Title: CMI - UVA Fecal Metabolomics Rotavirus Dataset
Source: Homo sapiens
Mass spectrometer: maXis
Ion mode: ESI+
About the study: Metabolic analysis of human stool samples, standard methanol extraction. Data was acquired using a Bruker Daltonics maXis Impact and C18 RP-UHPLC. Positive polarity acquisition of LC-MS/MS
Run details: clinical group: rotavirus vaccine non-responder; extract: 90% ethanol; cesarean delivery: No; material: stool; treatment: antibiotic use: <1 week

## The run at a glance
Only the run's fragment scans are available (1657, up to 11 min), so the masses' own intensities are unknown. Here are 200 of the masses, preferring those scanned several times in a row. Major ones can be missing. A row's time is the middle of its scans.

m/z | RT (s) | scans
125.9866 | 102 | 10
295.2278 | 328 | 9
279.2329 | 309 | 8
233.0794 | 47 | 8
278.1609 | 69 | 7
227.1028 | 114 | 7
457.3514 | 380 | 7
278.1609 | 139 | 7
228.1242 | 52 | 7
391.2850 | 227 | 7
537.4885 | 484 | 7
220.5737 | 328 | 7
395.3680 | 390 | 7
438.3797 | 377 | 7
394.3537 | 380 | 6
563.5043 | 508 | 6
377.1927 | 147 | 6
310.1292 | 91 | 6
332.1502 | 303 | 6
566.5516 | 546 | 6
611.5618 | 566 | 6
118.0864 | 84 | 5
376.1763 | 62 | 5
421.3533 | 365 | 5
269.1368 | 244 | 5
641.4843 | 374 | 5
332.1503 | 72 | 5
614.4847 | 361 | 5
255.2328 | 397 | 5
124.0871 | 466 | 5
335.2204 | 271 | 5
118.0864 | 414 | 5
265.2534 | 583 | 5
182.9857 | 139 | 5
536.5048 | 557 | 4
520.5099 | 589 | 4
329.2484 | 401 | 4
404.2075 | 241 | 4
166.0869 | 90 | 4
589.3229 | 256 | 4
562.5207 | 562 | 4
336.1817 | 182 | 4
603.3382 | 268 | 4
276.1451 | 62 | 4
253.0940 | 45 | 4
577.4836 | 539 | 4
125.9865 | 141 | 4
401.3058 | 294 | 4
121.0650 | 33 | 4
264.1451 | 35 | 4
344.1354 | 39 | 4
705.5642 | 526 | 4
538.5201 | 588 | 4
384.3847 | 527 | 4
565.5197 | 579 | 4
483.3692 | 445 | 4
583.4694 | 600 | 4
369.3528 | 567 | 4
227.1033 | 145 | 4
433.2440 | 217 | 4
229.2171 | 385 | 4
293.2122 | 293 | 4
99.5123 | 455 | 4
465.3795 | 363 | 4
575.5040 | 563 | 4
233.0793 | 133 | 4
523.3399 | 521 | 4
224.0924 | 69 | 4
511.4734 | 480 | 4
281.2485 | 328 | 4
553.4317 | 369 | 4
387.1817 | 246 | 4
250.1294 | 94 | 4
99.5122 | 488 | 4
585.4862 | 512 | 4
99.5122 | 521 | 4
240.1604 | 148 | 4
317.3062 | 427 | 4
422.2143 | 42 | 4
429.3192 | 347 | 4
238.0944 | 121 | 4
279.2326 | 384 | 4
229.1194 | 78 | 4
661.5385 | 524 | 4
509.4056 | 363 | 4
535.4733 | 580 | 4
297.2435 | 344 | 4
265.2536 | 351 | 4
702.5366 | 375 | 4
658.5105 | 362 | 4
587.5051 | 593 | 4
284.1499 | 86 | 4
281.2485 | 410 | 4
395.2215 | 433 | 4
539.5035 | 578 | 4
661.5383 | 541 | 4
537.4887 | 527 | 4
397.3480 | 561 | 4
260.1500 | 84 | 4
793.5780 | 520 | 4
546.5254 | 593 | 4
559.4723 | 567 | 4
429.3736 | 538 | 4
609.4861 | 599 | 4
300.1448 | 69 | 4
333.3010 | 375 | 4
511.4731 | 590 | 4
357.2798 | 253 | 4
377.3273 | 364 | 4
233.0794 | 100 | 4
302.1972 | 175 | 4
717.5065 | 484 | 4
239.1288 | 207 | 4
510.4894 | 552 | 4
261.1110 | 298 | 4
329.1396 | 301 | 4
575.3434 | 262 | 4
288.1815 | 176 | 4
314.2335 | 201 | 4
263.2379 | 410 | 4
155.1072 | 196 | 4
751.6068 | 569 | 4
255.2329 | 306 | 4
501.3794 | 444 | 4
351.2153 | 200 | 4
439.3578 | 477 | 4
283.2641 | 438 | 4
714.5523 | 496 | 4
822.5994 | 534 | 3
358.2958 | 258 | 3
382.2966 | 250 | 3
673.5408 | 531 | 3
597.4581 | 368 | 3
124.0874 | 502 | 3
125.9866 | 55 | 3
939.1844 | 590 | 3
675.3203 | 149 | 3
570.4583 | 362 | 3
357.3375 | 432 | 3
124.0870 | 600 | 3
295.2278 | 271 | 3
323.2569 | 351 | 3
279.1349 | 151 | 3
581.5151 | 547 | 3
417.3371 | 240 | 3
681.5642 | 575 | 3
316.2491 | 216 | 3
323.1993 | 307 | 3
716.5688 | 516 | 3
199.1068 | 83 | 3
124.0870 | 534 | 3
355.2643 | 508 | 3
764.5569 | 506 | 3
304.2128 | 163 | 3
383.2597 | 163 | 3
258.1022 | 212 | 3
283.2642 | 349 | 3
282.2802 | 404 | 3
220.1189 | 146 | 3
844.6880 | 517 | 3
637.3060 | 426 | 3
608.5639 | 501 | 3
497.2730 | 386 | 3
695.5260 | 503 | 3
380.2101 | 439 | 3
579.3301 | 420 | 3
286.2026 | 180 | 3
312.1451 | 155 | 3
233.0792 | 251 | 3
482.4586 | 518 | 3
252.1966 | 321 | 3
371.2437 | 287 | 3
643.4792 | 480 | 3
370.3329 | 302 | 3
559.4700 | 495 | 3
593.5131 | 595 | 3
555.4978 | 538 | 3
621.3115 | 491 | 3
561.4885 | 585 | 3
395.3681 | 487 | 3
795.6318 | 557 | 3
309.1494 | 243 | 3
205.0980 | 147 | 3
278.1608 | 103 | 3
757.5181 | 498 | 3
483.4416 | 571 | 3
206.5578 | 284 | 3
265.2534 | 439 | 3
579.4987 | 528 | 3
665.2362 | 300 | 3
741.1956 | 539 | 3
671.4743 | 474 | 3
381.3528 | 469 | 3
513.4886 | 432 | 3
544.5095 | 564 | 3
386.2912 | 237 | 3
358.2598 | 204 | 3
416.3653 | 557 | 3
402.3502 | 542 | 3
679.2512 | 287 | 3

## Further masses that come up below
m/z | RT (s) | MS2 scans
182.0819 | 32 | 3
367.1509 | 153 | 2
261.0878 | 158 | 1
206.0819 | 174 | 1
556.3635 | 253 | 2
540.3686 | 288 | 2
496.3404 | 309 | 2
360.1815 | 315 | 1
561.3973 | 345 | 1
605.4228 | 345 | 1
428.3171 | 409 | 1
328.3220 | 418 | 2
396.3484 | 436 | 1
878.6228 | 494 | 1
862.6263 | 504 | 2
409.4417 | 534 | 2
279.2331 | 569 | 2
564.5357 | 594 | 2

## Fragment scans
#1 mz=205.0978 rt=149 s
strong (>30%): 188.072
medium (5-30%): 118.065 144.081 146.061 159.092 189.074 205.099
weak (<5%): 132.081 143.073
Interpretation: Level 2: Tryptophan | C11H12N2O2 | [M+H]+ | NC(Cc1c[nH]c2ccccc12)C(=O)O Could also be O=C(O)CNCc1c[nH]c2ccccc12. Belongs to Indoles and derivatives.
Assigned peaks: 205.099 = precursor; 188.072 = C11H10NO2+; 159.092 = C10H11N2+; 146.061 = C9H8NO+; 144.081 = C10H10N+; 132.081 = C9H10N+; 118.065 = C8H8N+

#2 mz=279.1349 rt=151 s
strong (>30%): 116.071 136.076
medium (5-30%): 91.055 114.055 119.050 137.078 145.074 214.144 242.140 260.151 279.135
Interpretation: [M+H]+ of C14H18N2O4. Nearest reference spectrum tyrosyl-proline, NC(Cc1ccc(O)cc1)C(=O)N1CCCC1C(=O)O; the fit is partial, so an isomer is as likely. Compound class: Organic acids and derivatives / Carboxylic acids and derivatives.
Assigned peaks: 279.135 = precursor; 136.076 = C8H10NO+; 119.050 = C8H7O+; 116.071 = C5H10NO2+; 114.055 = C5H8NO2+; 91.055 = C7H7+

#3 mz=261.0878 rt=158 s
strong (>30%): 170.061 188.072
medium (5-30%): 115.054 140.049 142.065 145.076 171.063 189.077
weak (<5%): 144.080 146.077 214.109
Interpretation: [M+H]+ of C13H12N2O4; best candidate, uncertain: O=C(O)C1Cc2c([nH]c3ccccc23)C(C(=O)O)N1. Confidence 0.57.
Assigned peaks: 188.072 = C11H10NO2+; 170.061 = C11H8NO+; 145.076 = C9H9N2+; 142.065 = C10H8N+; 140.049 = C10H6N+; 115.054 = C9H7+
Chance of each structure for C13H12N2O4 [M+H]+: 57% O=C(O)C1Cc2c([nH]c3ccccc23)C(C(=O)O)N1; 43% none of these

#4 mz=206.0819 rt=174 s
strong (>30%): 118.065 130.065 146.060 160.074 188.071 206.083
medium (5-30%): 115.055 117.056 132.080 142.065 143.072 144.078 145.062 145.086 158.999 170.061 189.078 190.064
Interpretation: Formula C11H11NO3, ion [M+H]+. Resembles Indolelactic acid (O=C(O)C(O)Cc1c[nH]c2ccccc12) but not peak for peak; possibly an isomer. Class: Indoles and derivatives.
Assigned peaks: 206.083 = precursor; 188.071 = C11H10NO2+; 170.061 = C11H8NO+; 146.060 = C9H8NO+; 142.065 = C10H8N+; 130.065 = C9H8N+; 118.065 = C8H8N+; 115.055 = C9H7+

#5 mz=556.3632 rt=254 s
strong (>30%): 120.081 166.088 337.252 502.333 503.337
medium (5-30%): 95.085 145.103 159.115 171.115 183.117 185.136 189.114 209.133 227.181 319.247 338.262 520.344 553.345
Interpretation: C33H49NO6, [M+H]+: Phe-CA or an isomer (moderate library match). c1cccc(CC(NC(=O)CCC(C)C2CCC3C4C(O)CC5CC(O)CCC5(C)C4CC(O)C23C)C(=O)O)c1.
Assigned peaks: 520.344 = C33H46NO4+; 502.333 = C33H44NO3+; 337.252 = C24H33O+; 209.133 = C16H17+; 120.081 = C8H10N+; 95.085 = C7H11+

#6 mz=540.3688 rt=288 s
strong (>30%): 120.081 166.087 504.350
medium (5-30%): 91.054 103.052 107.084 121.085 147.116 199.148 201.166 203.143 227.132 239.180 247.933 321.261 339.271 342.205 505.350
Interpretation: Likely Phenylalanine conjugated chenodeoxycholic acid, CC(CCC(=O)NC(Cc1ccccc1)C(=O)O)C1CCC2C3C(O)CC4CC(O)CCC4(C)C3CCC12C or a close isomer (C33H49NO5, [M+H]+). Confidence 0.90. Class: Steroids and steroid derivatives.
Assigned peaks: 504.350 = C33H46NO3+; 239.180 = C18H23+; 203.143 = C14H19O+; 199.148 = C15H19+; 166.087 = C9H12NO2+; 120.081 = C8H10N+; 91.054 = C7H7+

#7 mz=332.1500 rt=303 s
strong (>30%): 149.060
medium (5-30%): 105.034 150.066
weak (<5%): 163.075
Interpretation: Diethylene glycol dibenzoate, O=C(OCCOCCOC(=O)c1ccccc1)c1ccccc1; C18H18O5, [M+NH4]+. No standard was run. Confidence 0.94. Class: Benzene and substituted derivatives.
Assigned peaks: 163.075 = C10H11O2+; 149.060 = C9H9O2+; 105.034 = C7H5O+ benzoyl
Chance of each structure for C18H18O5 [M+NH4]+: 94% Diethylene glycol dibenzoate, O=C(OCCOCCOC(=O)c1ccccc1)c1ccccc1; 6% none of these

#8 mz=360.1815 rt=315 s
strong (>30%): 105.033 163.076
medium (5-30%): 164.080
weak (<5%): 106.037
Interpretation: Likely Di(propylene glycol) dibenzoate, CC(COCC(C)OC(=O)c1ccccc1)OC(=O)c1ccccc1 or a close isomer (C20H22O5, [M+NH4]+). Confidence 0.83. Class: Benzene and substituted derivatives.
Assigned peaks: 163.076 = C10H11O2+; 105.033 = C7H5O+
Chance of each structure for C20H22O5 [M+NH4]+: 31% Di(propylene glycol) dibenzoate, CC(COCC(C)OC(=O)c1ccccc1)OC(=O)c1ccccc1; 14% 2-(2-benzoyloxypropoxy)propyl benzoate, CC(COC(=O)c1ccccc1)OCC(C)OC(=O)c1ccccc1; 6% 2-(1-benzoyloxypropan-2-yloxy)propyl benzoate, CC(COC(=O)c1ccccc1)OC(C)COC(=O)c1ccccc1; 4% 3-(3-benzoyloxypropoxy)propyl benzoate, O=C(OCCCOCCCOC(=O)c1ccccc1)c1ccccc1; 45% none of these

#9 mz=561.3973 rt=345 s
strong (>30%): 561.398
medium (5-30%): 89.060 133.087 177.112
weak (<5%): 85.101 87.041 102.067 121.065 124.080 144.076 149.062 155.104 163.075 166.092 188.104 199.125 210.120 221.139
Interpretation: Likely Octaethylene glycol monododecyl ether, CCCCCCCCCCCCOCCOCCOCCOCCOCCOCCOCCOCCO or a close isomer (C28H58O9, [M+Na]+). A better scan would help confirm this. Confidence 0.76.
Assigned peaks: 561.398 = precursor; 221.139 = C10H21O5+; 177.112 = C8H17O4+; 163.075 = C10H11O2+; 155.104 = C7H16NaO2+; 133.087 = C6H13O3+; 121.065 = C8H9O+; 89.060 = C4H9O2+; 85.101 = C6H13+

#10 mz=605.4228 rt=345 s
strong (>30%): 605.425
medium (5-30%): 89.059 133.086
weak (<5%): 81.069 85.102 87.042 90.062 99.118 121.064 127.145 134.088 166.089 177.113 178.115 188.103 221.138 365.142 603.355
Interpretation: Likely Polidocanol, CCCCCCCCCCCCOCCOCCOCCOCCOCCOCCOCCOCCOCCO or a close isomer (C30H62O10, [M+Na]+). A better scan would help confirm this. Confidence 0.78.
Assigned peaks: 605.425 = precursor; 365.142 = C13H26NaO10+; 221.138 = C10H21O5+; 177.113 = C8H17O4+; 133.086 = C6H13O3+; 99.118 = C7H15+; 89.059 = C4H9O2+; 85.102 = C6H13+; 81.069 = C6H9+
Chance of each structure for C30H62O10 [M+Na]+: 40% Polidocanol, CCCCCCCCCCCCOCCOCCOCCOCCOCCOCCOCCOCCOCCO; 60% none of these

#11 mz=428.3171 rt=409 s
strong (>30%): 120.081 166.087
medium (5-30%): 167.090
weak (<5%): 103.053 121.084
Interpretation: [M+H]+ of FA 18:2 amide of phenylalanine, C27H41NO3; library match, given at the level the spectrum supports. The chain is known only by its carbons and double bonds. (N-acyl amide).
Assigned peaks: 166.087 = C9H12NO2+; 120.081 = C8H10N+

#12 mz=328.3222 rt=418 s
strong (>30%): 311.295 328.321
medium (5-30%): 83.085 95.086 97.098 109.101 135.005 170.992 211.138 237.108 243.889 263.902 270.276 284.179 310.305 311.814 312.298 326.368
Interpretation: Tentatively NAE 18:0, CCCCCCCCCCCCCCCCCC(=O)NCCO or a related isomer (C20H41NO2, [M+H]+).

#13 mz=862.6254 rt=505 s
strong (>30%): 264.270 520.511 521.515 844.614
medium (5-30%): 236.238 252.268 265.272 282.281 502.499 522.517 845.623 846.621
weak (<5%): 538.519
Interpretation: Hex2Cer 18:1;O2/16:0, C46H87NO13, [M+H]+ (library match). Double-bond positions are not determined. (dihexosylceramide).
Assigned peaks: 845.623 = C46H87NO12+•; 844.614 = C46H86NO12+; 538.519 = C34H68NO3+; 520.511 = C34H66NO2+; 502.499 = C34H64NO+; 282.281 = C18H36NO+; 264.270 = C18H34N+

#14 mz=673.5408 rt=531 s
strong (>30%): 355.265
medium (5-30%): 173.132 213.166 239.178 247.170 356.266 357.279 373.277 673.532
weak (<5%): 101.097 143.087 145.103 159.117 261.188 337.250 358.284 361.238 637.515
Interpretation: Tentatively CCCCCCCCC=CCCCCCCCC(=O)OC1CCC2(C)C(C1)CC(O)C1C2CC(O)C2(C)C(C(C)CCC(=O)O)CCC12 or a related isomer (C42H72O6, [M+H]+). Confidence 0.69. Class: Steroids and steroid derivatives. A better scan would help confirm this.
Assigned peaks: 361.238 = C22H33O4+; 357.279 = C24H37O2+; 355.265 = C24H35O2+; 247.170 = C16H23O2+; 173.132 = C13H17+; 159.117 = C12H15+
Chance of each structure for C42H72O6 [M+H]+: 16% CCCCCCCCC=CCCCCCCCC(=O)OC1CCC2(C)C(C1)CC(O)C1C2CC(O)C2(C)C(C(C)CCC(=O)O)CCC12; 84% none of these

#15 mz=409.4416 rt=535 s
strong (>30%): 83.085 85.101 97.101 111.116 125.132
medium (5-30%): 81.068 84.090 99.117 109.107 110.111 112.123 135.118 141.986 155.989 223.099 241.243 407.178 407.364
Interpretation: Tentatively the lipid FOH 28:1 (C28H56O, [M+H]+). Confidence 0.58.
Assigned peaks: 125.132 = C9H17+; 111.116 = C8H15+; 99.117 = C7H15+; 97.101 = C7H13+; 85.101 = C6H13+; 83.085 = C6H11+

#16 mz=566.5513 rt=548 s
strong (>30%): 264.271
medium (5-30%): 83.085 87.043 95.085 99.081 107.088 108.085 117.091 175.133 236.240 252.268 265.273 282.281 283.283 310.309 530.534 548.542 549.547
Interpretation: Fragments are those of a ceramide. Mass fits Cer 18:1;O2/18:0, C36H71NO3, as [M+H]+.
Assigned peaks: 548.542 = C36H70NO2+; 175.133 = C9H19O3+; 117.091 = C6H13O2+; 99.081 = C6H11O+; 95.085 = C7H11+; 87.043 = C4H7O2+; 83.085 = C6H11+

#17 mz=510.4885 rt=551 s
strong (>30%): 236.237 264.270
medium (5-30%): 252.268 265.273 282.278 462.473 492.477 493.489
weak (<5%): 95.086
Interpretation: [M+H]+ of Cer 32:1;O2, C32H63NO3 (rule-based lipid annotation).
Assigned peaks: 492.477 = C32H62NO2+; 282.278 = C18H36NO+; 264.270 = C18H34N+; 252.268 = C17H34N+; 236.237 = C16H30N+; 95.086 = C7H11+

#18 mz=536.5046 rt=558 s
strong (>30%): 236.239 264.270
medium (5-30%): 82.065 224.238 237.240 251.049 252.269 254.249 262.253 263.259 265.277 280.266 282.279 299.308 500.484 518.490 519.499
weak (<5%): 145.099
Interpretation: ceramide; Cer 34:2;O2; C34H65NO3; [M+H]+.
Assigned peaks: 500.484 = C34H62NO+; 282.279 = C18H36NO+; 262.253 = C18H32N+; 254.249 = C16H32NO+; 252.269 = C17H34N+; 236.239 = C16H30N+; 224.238 = C15H30N+; 82.065 = C5H8N+

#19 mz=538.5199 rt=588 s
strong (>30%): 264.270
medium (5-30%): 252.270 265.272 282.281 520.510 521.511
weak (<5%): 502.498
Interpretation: Cer 18:1;O2/16:0, C34H67NO3, [M+H]+; ceramide by its class-specific fragments. Double-bond positions are not determined.
Assigned peaks: 520.510 = C34H66NO2+; 502.498 = C34H64NO+; 282.281 = C18H36NO+; 264.270 = C18H34N+; 252.270 = C17H34N+

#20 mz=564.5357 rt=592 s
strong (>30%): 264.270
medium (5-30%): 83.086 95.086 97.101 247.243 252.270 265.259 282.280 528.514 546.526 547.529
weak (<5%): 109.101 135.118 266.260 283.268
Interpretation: Level 3: Cer 18:1;O2/18:1 | C36H69NO3 | [M+H]+. Double-bond positions are not determined.
Assigned peaks: 546.526 = C36H68NO2+; 528.514 = C36H66NO+; 282.280 = C18H36NO+; 264.270 = C18H34N+; 252.270 = C17H34N+; 247.243 = C18H31+; 135.118 = C10H15+; 109.101 = C8H13+; 97.101 = C7H13+; 95.086 = C7H11+; 83.086 = C6H11+

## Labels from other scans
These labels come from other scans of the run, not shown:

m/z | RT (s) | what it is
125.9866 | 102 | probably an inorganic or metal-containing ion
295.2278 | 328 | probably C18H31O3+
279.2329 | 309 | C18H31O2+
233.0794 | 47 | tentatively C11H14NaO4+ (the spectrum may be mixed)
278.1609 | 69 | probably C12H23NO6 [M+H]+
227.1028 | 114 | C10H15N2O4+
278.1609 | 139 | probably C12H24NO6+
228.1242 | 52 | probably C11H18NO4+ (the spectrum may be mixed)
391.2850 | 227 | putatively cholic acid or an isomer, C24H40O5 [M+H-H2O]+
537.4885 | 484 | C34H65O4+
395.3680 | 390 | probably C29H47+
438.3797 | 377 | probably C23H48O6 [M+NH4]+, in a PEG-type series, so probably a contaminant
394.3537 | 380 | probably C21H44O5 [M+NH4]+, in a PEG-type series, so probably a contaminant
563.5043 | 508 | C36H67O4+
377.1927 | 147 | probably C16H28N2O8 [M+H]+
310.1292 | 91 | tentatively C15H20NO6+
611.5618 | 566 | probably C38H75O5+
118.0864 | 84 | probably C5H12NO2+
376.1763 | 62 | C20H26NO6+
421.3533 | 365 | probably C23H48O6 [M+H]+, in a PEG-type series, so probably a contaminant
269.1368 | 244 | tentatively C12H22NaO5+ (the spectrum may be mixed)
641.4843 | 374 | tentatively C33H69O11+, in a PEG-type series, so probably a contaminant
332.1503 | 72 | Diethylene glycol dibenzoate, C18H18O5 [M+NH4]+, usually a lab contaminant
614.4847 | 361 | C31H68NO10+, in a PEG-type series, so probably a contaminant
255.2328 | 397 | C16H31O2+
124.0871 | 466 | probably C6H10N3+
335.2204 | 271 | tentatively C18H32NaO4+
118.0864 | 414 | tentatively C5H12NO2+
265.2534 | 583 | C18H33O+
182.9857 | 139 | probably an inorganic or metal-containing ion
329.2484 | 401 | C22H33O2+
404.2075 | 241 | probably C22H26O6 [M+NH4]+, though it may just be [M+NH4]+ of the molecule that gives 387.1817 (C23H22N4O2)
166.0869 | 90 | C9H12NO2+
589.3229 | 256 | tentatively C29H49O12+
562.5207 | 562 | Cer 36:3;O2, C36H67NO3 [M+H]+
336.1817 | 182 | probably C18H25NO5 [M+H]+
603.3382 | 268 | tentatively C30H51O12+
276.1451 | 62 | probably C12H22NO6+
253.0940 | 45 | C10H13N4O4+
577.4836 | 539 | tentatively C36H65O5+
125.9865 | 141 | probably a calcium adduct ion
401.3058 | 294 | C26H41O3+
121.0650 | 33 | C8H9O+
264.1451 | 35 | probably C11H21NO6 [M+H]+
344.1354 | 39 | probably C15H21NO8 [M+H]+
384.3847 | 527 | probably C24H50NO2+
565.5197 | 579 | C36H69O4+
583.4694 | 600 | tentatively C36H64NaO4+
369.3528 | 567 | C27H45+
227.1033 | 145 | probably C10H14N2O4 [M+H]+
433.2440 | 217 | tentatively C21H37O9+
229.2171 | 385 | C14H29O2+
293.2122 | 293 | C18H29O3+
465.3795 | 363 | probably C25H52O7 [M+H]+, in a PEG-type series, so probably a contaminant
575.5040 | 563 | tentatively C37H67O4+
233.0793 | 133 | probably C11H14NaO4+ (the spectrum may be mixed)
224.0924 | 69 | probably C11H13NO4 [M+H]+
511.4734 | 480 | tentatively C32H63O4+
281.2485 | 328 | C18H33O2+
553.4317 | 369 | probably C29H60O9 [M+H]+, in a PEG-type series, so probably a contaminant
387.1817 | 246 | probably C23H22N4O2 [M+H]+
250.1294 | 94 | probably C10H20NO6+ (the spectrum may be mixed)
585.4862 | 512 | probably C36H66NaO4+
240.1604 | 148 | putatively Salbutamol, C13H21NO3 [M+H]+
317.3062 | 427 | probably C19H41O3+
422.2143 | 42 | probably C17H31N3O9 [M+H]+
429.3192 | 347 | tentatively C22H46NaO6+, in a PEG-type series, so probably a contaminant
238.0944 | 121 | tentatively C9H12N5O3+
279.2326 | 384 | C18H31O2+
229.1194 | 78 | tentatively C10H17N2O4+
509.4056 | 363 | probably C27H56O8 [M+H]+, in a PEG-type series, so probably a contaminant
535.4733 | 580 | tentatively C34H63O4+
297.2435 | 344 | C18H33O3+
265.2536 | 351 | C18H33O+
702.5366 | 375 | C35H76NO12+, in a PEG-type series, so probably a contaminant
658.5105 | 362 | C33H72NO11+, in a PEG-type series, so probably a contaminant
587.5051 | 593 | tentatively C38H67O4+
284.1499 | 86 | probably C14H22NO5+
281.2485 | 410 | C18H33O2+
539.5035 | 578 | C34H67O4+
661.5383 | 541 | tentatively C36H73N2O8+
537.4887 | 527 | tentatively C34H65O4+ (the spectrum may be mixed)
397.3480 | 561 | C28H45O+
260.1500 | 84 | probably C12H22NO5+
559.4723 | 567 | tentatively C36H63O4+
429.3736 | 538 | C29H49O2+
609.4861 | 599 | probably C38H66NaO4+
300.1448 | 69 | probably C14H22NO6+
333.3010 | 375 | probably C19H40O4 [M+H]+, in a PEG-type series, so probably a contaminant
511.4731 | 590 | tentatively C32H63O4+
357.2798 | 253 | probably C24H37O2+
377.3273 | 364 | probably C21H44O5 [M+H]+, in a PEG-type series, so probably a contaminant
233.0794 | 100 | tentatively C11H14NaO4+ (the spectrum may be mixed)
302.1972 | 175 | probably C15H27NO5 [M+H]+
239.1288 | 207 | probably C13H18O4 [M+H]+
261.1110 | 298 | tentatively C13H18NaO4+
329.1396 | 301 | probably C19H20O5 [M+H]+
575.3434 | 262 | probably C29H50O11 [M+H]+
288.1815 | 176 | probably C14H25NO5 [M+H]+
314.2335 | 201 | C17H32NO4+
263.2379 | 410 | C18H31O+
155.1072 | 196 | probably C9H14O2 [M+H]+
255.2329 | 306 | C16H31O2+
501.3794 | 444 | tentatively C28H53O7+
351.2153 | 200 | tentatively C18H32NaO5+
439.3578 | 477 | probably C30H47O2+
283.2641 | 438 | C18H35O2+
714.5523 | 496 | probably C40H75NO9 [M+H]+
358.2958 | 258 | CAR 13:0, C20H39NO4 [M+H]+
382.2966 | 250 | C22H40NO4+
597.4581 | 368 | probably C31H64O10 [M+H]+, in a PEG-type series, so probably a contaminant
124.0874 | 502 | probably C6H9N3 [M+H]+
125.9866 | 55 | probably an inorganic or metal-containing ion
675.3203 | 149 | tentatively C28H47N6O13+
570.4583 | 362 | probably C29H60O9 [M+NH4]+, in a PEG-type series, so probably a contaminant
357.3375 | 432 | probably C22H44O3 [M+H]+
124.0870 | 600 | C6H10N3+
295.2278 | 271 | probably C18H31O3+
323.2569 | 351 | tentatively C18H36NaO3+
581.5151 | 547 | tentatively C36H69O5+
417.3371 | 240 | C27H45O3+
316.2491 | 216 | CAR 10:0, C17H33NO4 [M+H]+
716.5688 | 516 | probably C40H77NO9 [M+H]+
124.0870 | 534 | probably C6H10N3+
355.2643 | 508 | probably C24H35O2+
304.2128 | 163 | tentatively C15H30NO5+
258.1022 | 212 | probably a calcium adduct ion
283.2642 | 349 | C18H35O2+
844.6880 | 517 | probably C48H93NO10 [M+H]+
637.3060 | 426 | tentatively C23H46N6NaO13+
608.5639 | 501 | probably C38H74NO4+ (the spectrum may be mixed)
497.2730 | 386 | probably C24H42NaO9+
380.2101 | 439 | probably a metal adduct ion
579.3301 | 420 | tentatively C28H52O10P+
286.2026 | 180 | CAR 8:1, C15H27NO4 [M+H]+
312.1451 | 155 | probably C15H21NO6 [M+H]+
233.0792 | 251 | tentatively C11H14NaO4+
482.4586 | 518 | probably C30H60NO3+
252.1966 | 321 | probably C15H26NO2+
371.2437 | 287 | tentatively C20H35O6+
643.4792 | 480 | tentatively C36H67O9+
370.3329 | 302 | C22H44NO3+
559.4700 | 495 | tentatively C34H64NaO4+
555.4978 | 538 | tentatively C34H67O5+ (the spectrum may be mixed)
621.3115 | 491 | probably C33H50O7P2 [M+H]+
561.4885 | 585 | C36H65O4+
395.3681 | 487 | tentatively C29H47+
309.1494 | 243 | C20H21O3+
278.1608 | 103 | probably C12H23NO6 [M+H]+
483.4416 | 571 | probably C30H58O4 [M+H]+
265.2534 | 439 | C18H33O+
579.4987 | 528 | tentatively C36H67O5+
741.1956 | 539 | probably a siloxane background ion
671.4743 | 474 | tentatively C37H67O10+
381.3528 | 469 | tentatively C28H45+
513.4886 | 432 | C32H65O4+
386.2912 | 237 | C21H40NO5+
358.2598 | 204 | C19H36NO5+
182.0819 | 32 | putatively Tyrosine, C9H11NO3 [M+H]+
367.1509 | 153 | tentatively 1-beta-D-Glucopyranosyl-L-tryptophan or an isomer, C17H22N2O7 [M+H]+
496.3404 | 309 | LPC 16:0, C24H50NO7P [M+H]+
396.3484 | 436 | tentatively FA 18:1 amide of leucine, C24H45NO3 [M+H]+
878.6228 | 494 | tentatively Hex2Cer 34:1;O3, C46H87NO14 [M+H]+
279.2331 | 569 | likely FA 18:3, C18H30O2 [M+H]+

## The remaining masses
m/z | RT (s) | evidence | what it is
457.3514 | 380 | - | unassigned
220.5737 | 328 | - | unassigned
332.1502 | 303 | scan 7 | Diethylene glycol dibenzoate, C18H18O5 [M+NH4]+, usually a lab contaminant
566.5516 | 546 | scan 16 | Cer 18:1;O2/18:0, C36H71NO3 [M+H]+
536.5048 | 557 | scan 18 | Cer 34:2;O2, C34H65NO3 [M+H]+
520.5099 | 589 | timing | probably [M+H-H2O]+ of the molecule that gives 538.5201 (Cer 18:1;O2/16:0)
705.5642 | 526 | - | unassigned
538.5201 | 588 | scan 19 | Cer 18:1;O2/16:0, C34H67NO3 [M+H]+
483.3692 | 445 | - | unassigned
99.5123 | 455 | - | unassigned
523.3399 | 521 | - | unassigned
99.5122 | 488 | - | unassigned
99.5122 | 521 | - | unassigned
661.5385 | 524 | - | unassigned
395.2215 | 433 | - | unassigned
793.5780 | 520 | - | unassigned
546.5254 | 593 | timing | probably [M+H-H2O]+ of the molecule that gives 564.5357 (Cer 18:1;O2/18:1)
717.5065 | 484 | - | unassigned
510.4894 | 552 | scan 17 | Cer 32:1;O2, C32H63NO3 [M+H]+
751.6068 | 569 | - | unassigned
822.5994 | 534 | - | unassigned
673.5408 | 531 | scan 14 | tentatively CCCCCCCCC=CCCCCCCCC(=O)OC1CCC2(C)C(C1)CC(O)C1C2CC(O)C2(C)C(C(C)CCC(=O)O)CCC12 or an isomer, C42H72O6 [M+H]+
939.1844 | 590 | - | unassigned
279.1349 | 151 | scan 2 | tentatively tyrosyl-proline or an isomer, C14H18N2O4 [M+H]+
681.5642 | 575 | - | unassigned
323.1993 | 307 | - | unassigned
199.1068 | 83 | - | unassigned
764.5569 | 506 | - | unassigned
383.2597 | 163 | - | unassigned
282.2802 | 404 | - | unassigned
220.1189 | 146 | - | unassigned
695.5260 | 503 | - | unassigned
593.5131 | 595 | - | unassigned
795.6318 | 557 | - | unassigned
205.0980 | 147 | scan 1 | putatively Tryptophan or an isomer, C11H12N2O2 [M+H]+
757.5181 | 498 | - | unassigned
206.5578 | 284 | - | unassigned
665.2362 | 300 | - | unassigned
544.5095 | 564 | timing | probably [M+H-H2O]+ of the molecule that gives 562.5207 (Cer 36:3;O2)
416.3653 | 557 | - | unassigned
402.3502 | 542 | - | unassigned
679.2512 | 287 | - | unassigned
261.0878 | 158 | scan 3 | tentatively O=C(O)C1Cc2c([nH]c3ccccc23)C(C(=O)O)N1, C13H12N2O4 [M+H]+
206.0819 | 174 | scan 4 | tentatively Indolelactic acid or an isomer, C11H11NO3 [M+H]+
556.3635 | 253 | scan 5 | tentatively Phe-CA or an isomer, C33H49NO6 [M+H]+
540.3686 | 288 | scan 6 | likely Phenylalanine conjugated chenodeoxycholic acid or an isomer, C33H49NO5 [M+H]+
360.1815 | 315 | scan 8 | likely Di(propylene glycol) dibenzoate or an isomer, C20H22O5 [M+NH4]+, usually a lab contaminant
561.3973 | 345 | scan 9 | likely Octaethylene glycol monododecyl ether or an isomer, C28H58O9 [M+Na]+, usually a lab contaminant
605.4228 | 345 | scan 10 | likely Polidocanol or an isomer, C30H62O10 [M+Na]+, usually a lab contaminant
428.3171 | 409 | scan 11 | putatively FA 18:2 amide of phenylalanine, C27H41NO3 [M+H]+
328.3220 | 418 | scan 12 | tentatively NAE 18:0 or an isomer, C20H41NO2 [M+H]+
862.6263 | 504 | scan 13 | putatively Hex2Cer 18:1;O2/16:0, C46H87NO13 [M+H]+
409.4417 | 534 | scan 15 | tentatively FOH 28:1, C28H56O [M+H]+
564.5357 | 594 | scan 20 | Cer 18:1;O2/18:1, C36H69NO3 [M+H]+

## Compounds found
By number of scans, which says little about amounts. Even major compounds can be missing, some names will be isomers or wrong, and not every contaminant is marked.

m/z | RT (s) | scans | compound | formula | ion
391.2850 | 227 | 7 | putatively cholic acid or an isomer | C24H40O5 | [M+H-H2O]+
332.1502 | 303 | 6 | Diethylene glycol dibenzoate, usually a lab contaminant | C18H18O5 | [M+NH4]+
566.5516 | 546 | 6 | Cer 18:1;O2/18:0 | C36H71NO3 | [M+H]+
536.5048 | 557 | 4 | Cer 34:2;O2 | C34H65NO3 | [M+H]+
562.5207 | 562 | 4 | Cer 36:3;O2 | C36H67NO3 | [M+H]+
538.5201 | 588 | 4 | Cer 18:1;O2/16:0 | C34H67NO3 | [M+H]+
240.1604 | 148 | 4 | putatively Salbutamol | C13H21NO3 | [M+H]+
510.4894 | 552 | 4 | Cer 32:1;O2 | C32H63NO3 | [M+H]+
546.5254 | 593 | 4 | Cer 18:1;O2/18:1 | C36H69NO3 | probably [M+H-H2O]+
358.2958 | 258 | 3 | CAR 13:0 | C20H39NO4 | [M+H]+
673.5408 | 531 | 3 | tentatively CCCCCCCCC=CCCCCCCCC(=O)OC1CCC2(C)C(C1)CC(O)C1C2CC(O)C2(C)C(C(C)CCC(=O)O)CCC12 or an isomer | C42H72O6 | [M+H]+
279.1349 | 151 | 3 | tentatively tyrosyl-proline or an isomer | C14H18N2O4 | [M+H]+
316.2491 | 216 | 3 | CAR 10:0 | C17H33NO4 | [M+H]+
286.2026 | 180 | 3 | CAR 8:1 | C15H27NO4 | [M+H]+
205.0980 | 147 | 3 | putatively Tryptophan or an isomer | C11H12N2O2 | [M+H]+
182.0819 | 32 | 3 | putatively Tyrosine | C9H11NO3 | [M+H]+
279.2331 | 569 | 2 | likely FA 18:3 | C18H30O2 | [M+H]+
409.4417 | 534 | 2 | tentatively FOH 28:1 | C28H56O | [M+H]+
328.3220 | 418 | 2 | tentatively NAE 18:0 or an isomer | C20H41NO2 | [M+H]+
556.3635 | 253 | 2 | tentatively Phe-CA or an isomer | C33H49NO6 | [M+H]+
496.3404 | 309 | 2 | LPC 16:0 | C24H50NO7P | [M+H]+
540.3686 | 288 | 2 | likely Phenylalanine conjugated chenodeoxycholic acid or an isomer | C33H49NO5 | [M+H]+
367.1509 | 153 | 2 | tentatively 1-beta-D-Glucopyranosyl-L-tryptophan or an isomer | C17H22N2O7 | [M+H]+
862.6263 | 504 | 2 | putatively Hex2Cer 18:1;O2/16:0 | C46H87NO13 | [M+H]+
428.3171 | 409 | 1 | putatively FA 18:2 amide of phenylalanine | C27H41NO3 | [M+H]+
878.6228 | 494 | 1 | tentatively Hex2Cer 34:1;O3 | C46H87NO14 | [M+H]+
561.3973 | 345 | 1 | likely Octaethylene glycol monododecyl ether or an isomer, usually a lab contaminant | C28H58O9 | [M+Na]+
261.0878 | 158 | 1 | tentatively O=C(O)C1Cc2c([nH]c3ccccc23)C(C(=O)O)N1 | C13H12N2O4 | [M+H]+
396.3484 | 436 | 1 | tentatively FA 18:1 amide of leucine | C24H45NO3 | [M+H]+
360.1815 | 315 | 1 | likely Di(propylene glycol) dibenzoate or an isomer, usually a lab contaminant | C20H22O5 | [M+NH4]+
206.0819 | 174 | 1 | tentatively Indolelactic acid or an isomer | C11H11NO3 | [M+H]+
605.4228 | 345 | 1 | likely Polidocanol or an isomer, usually a lab contaminant | C30H62O10 | [M+Na]+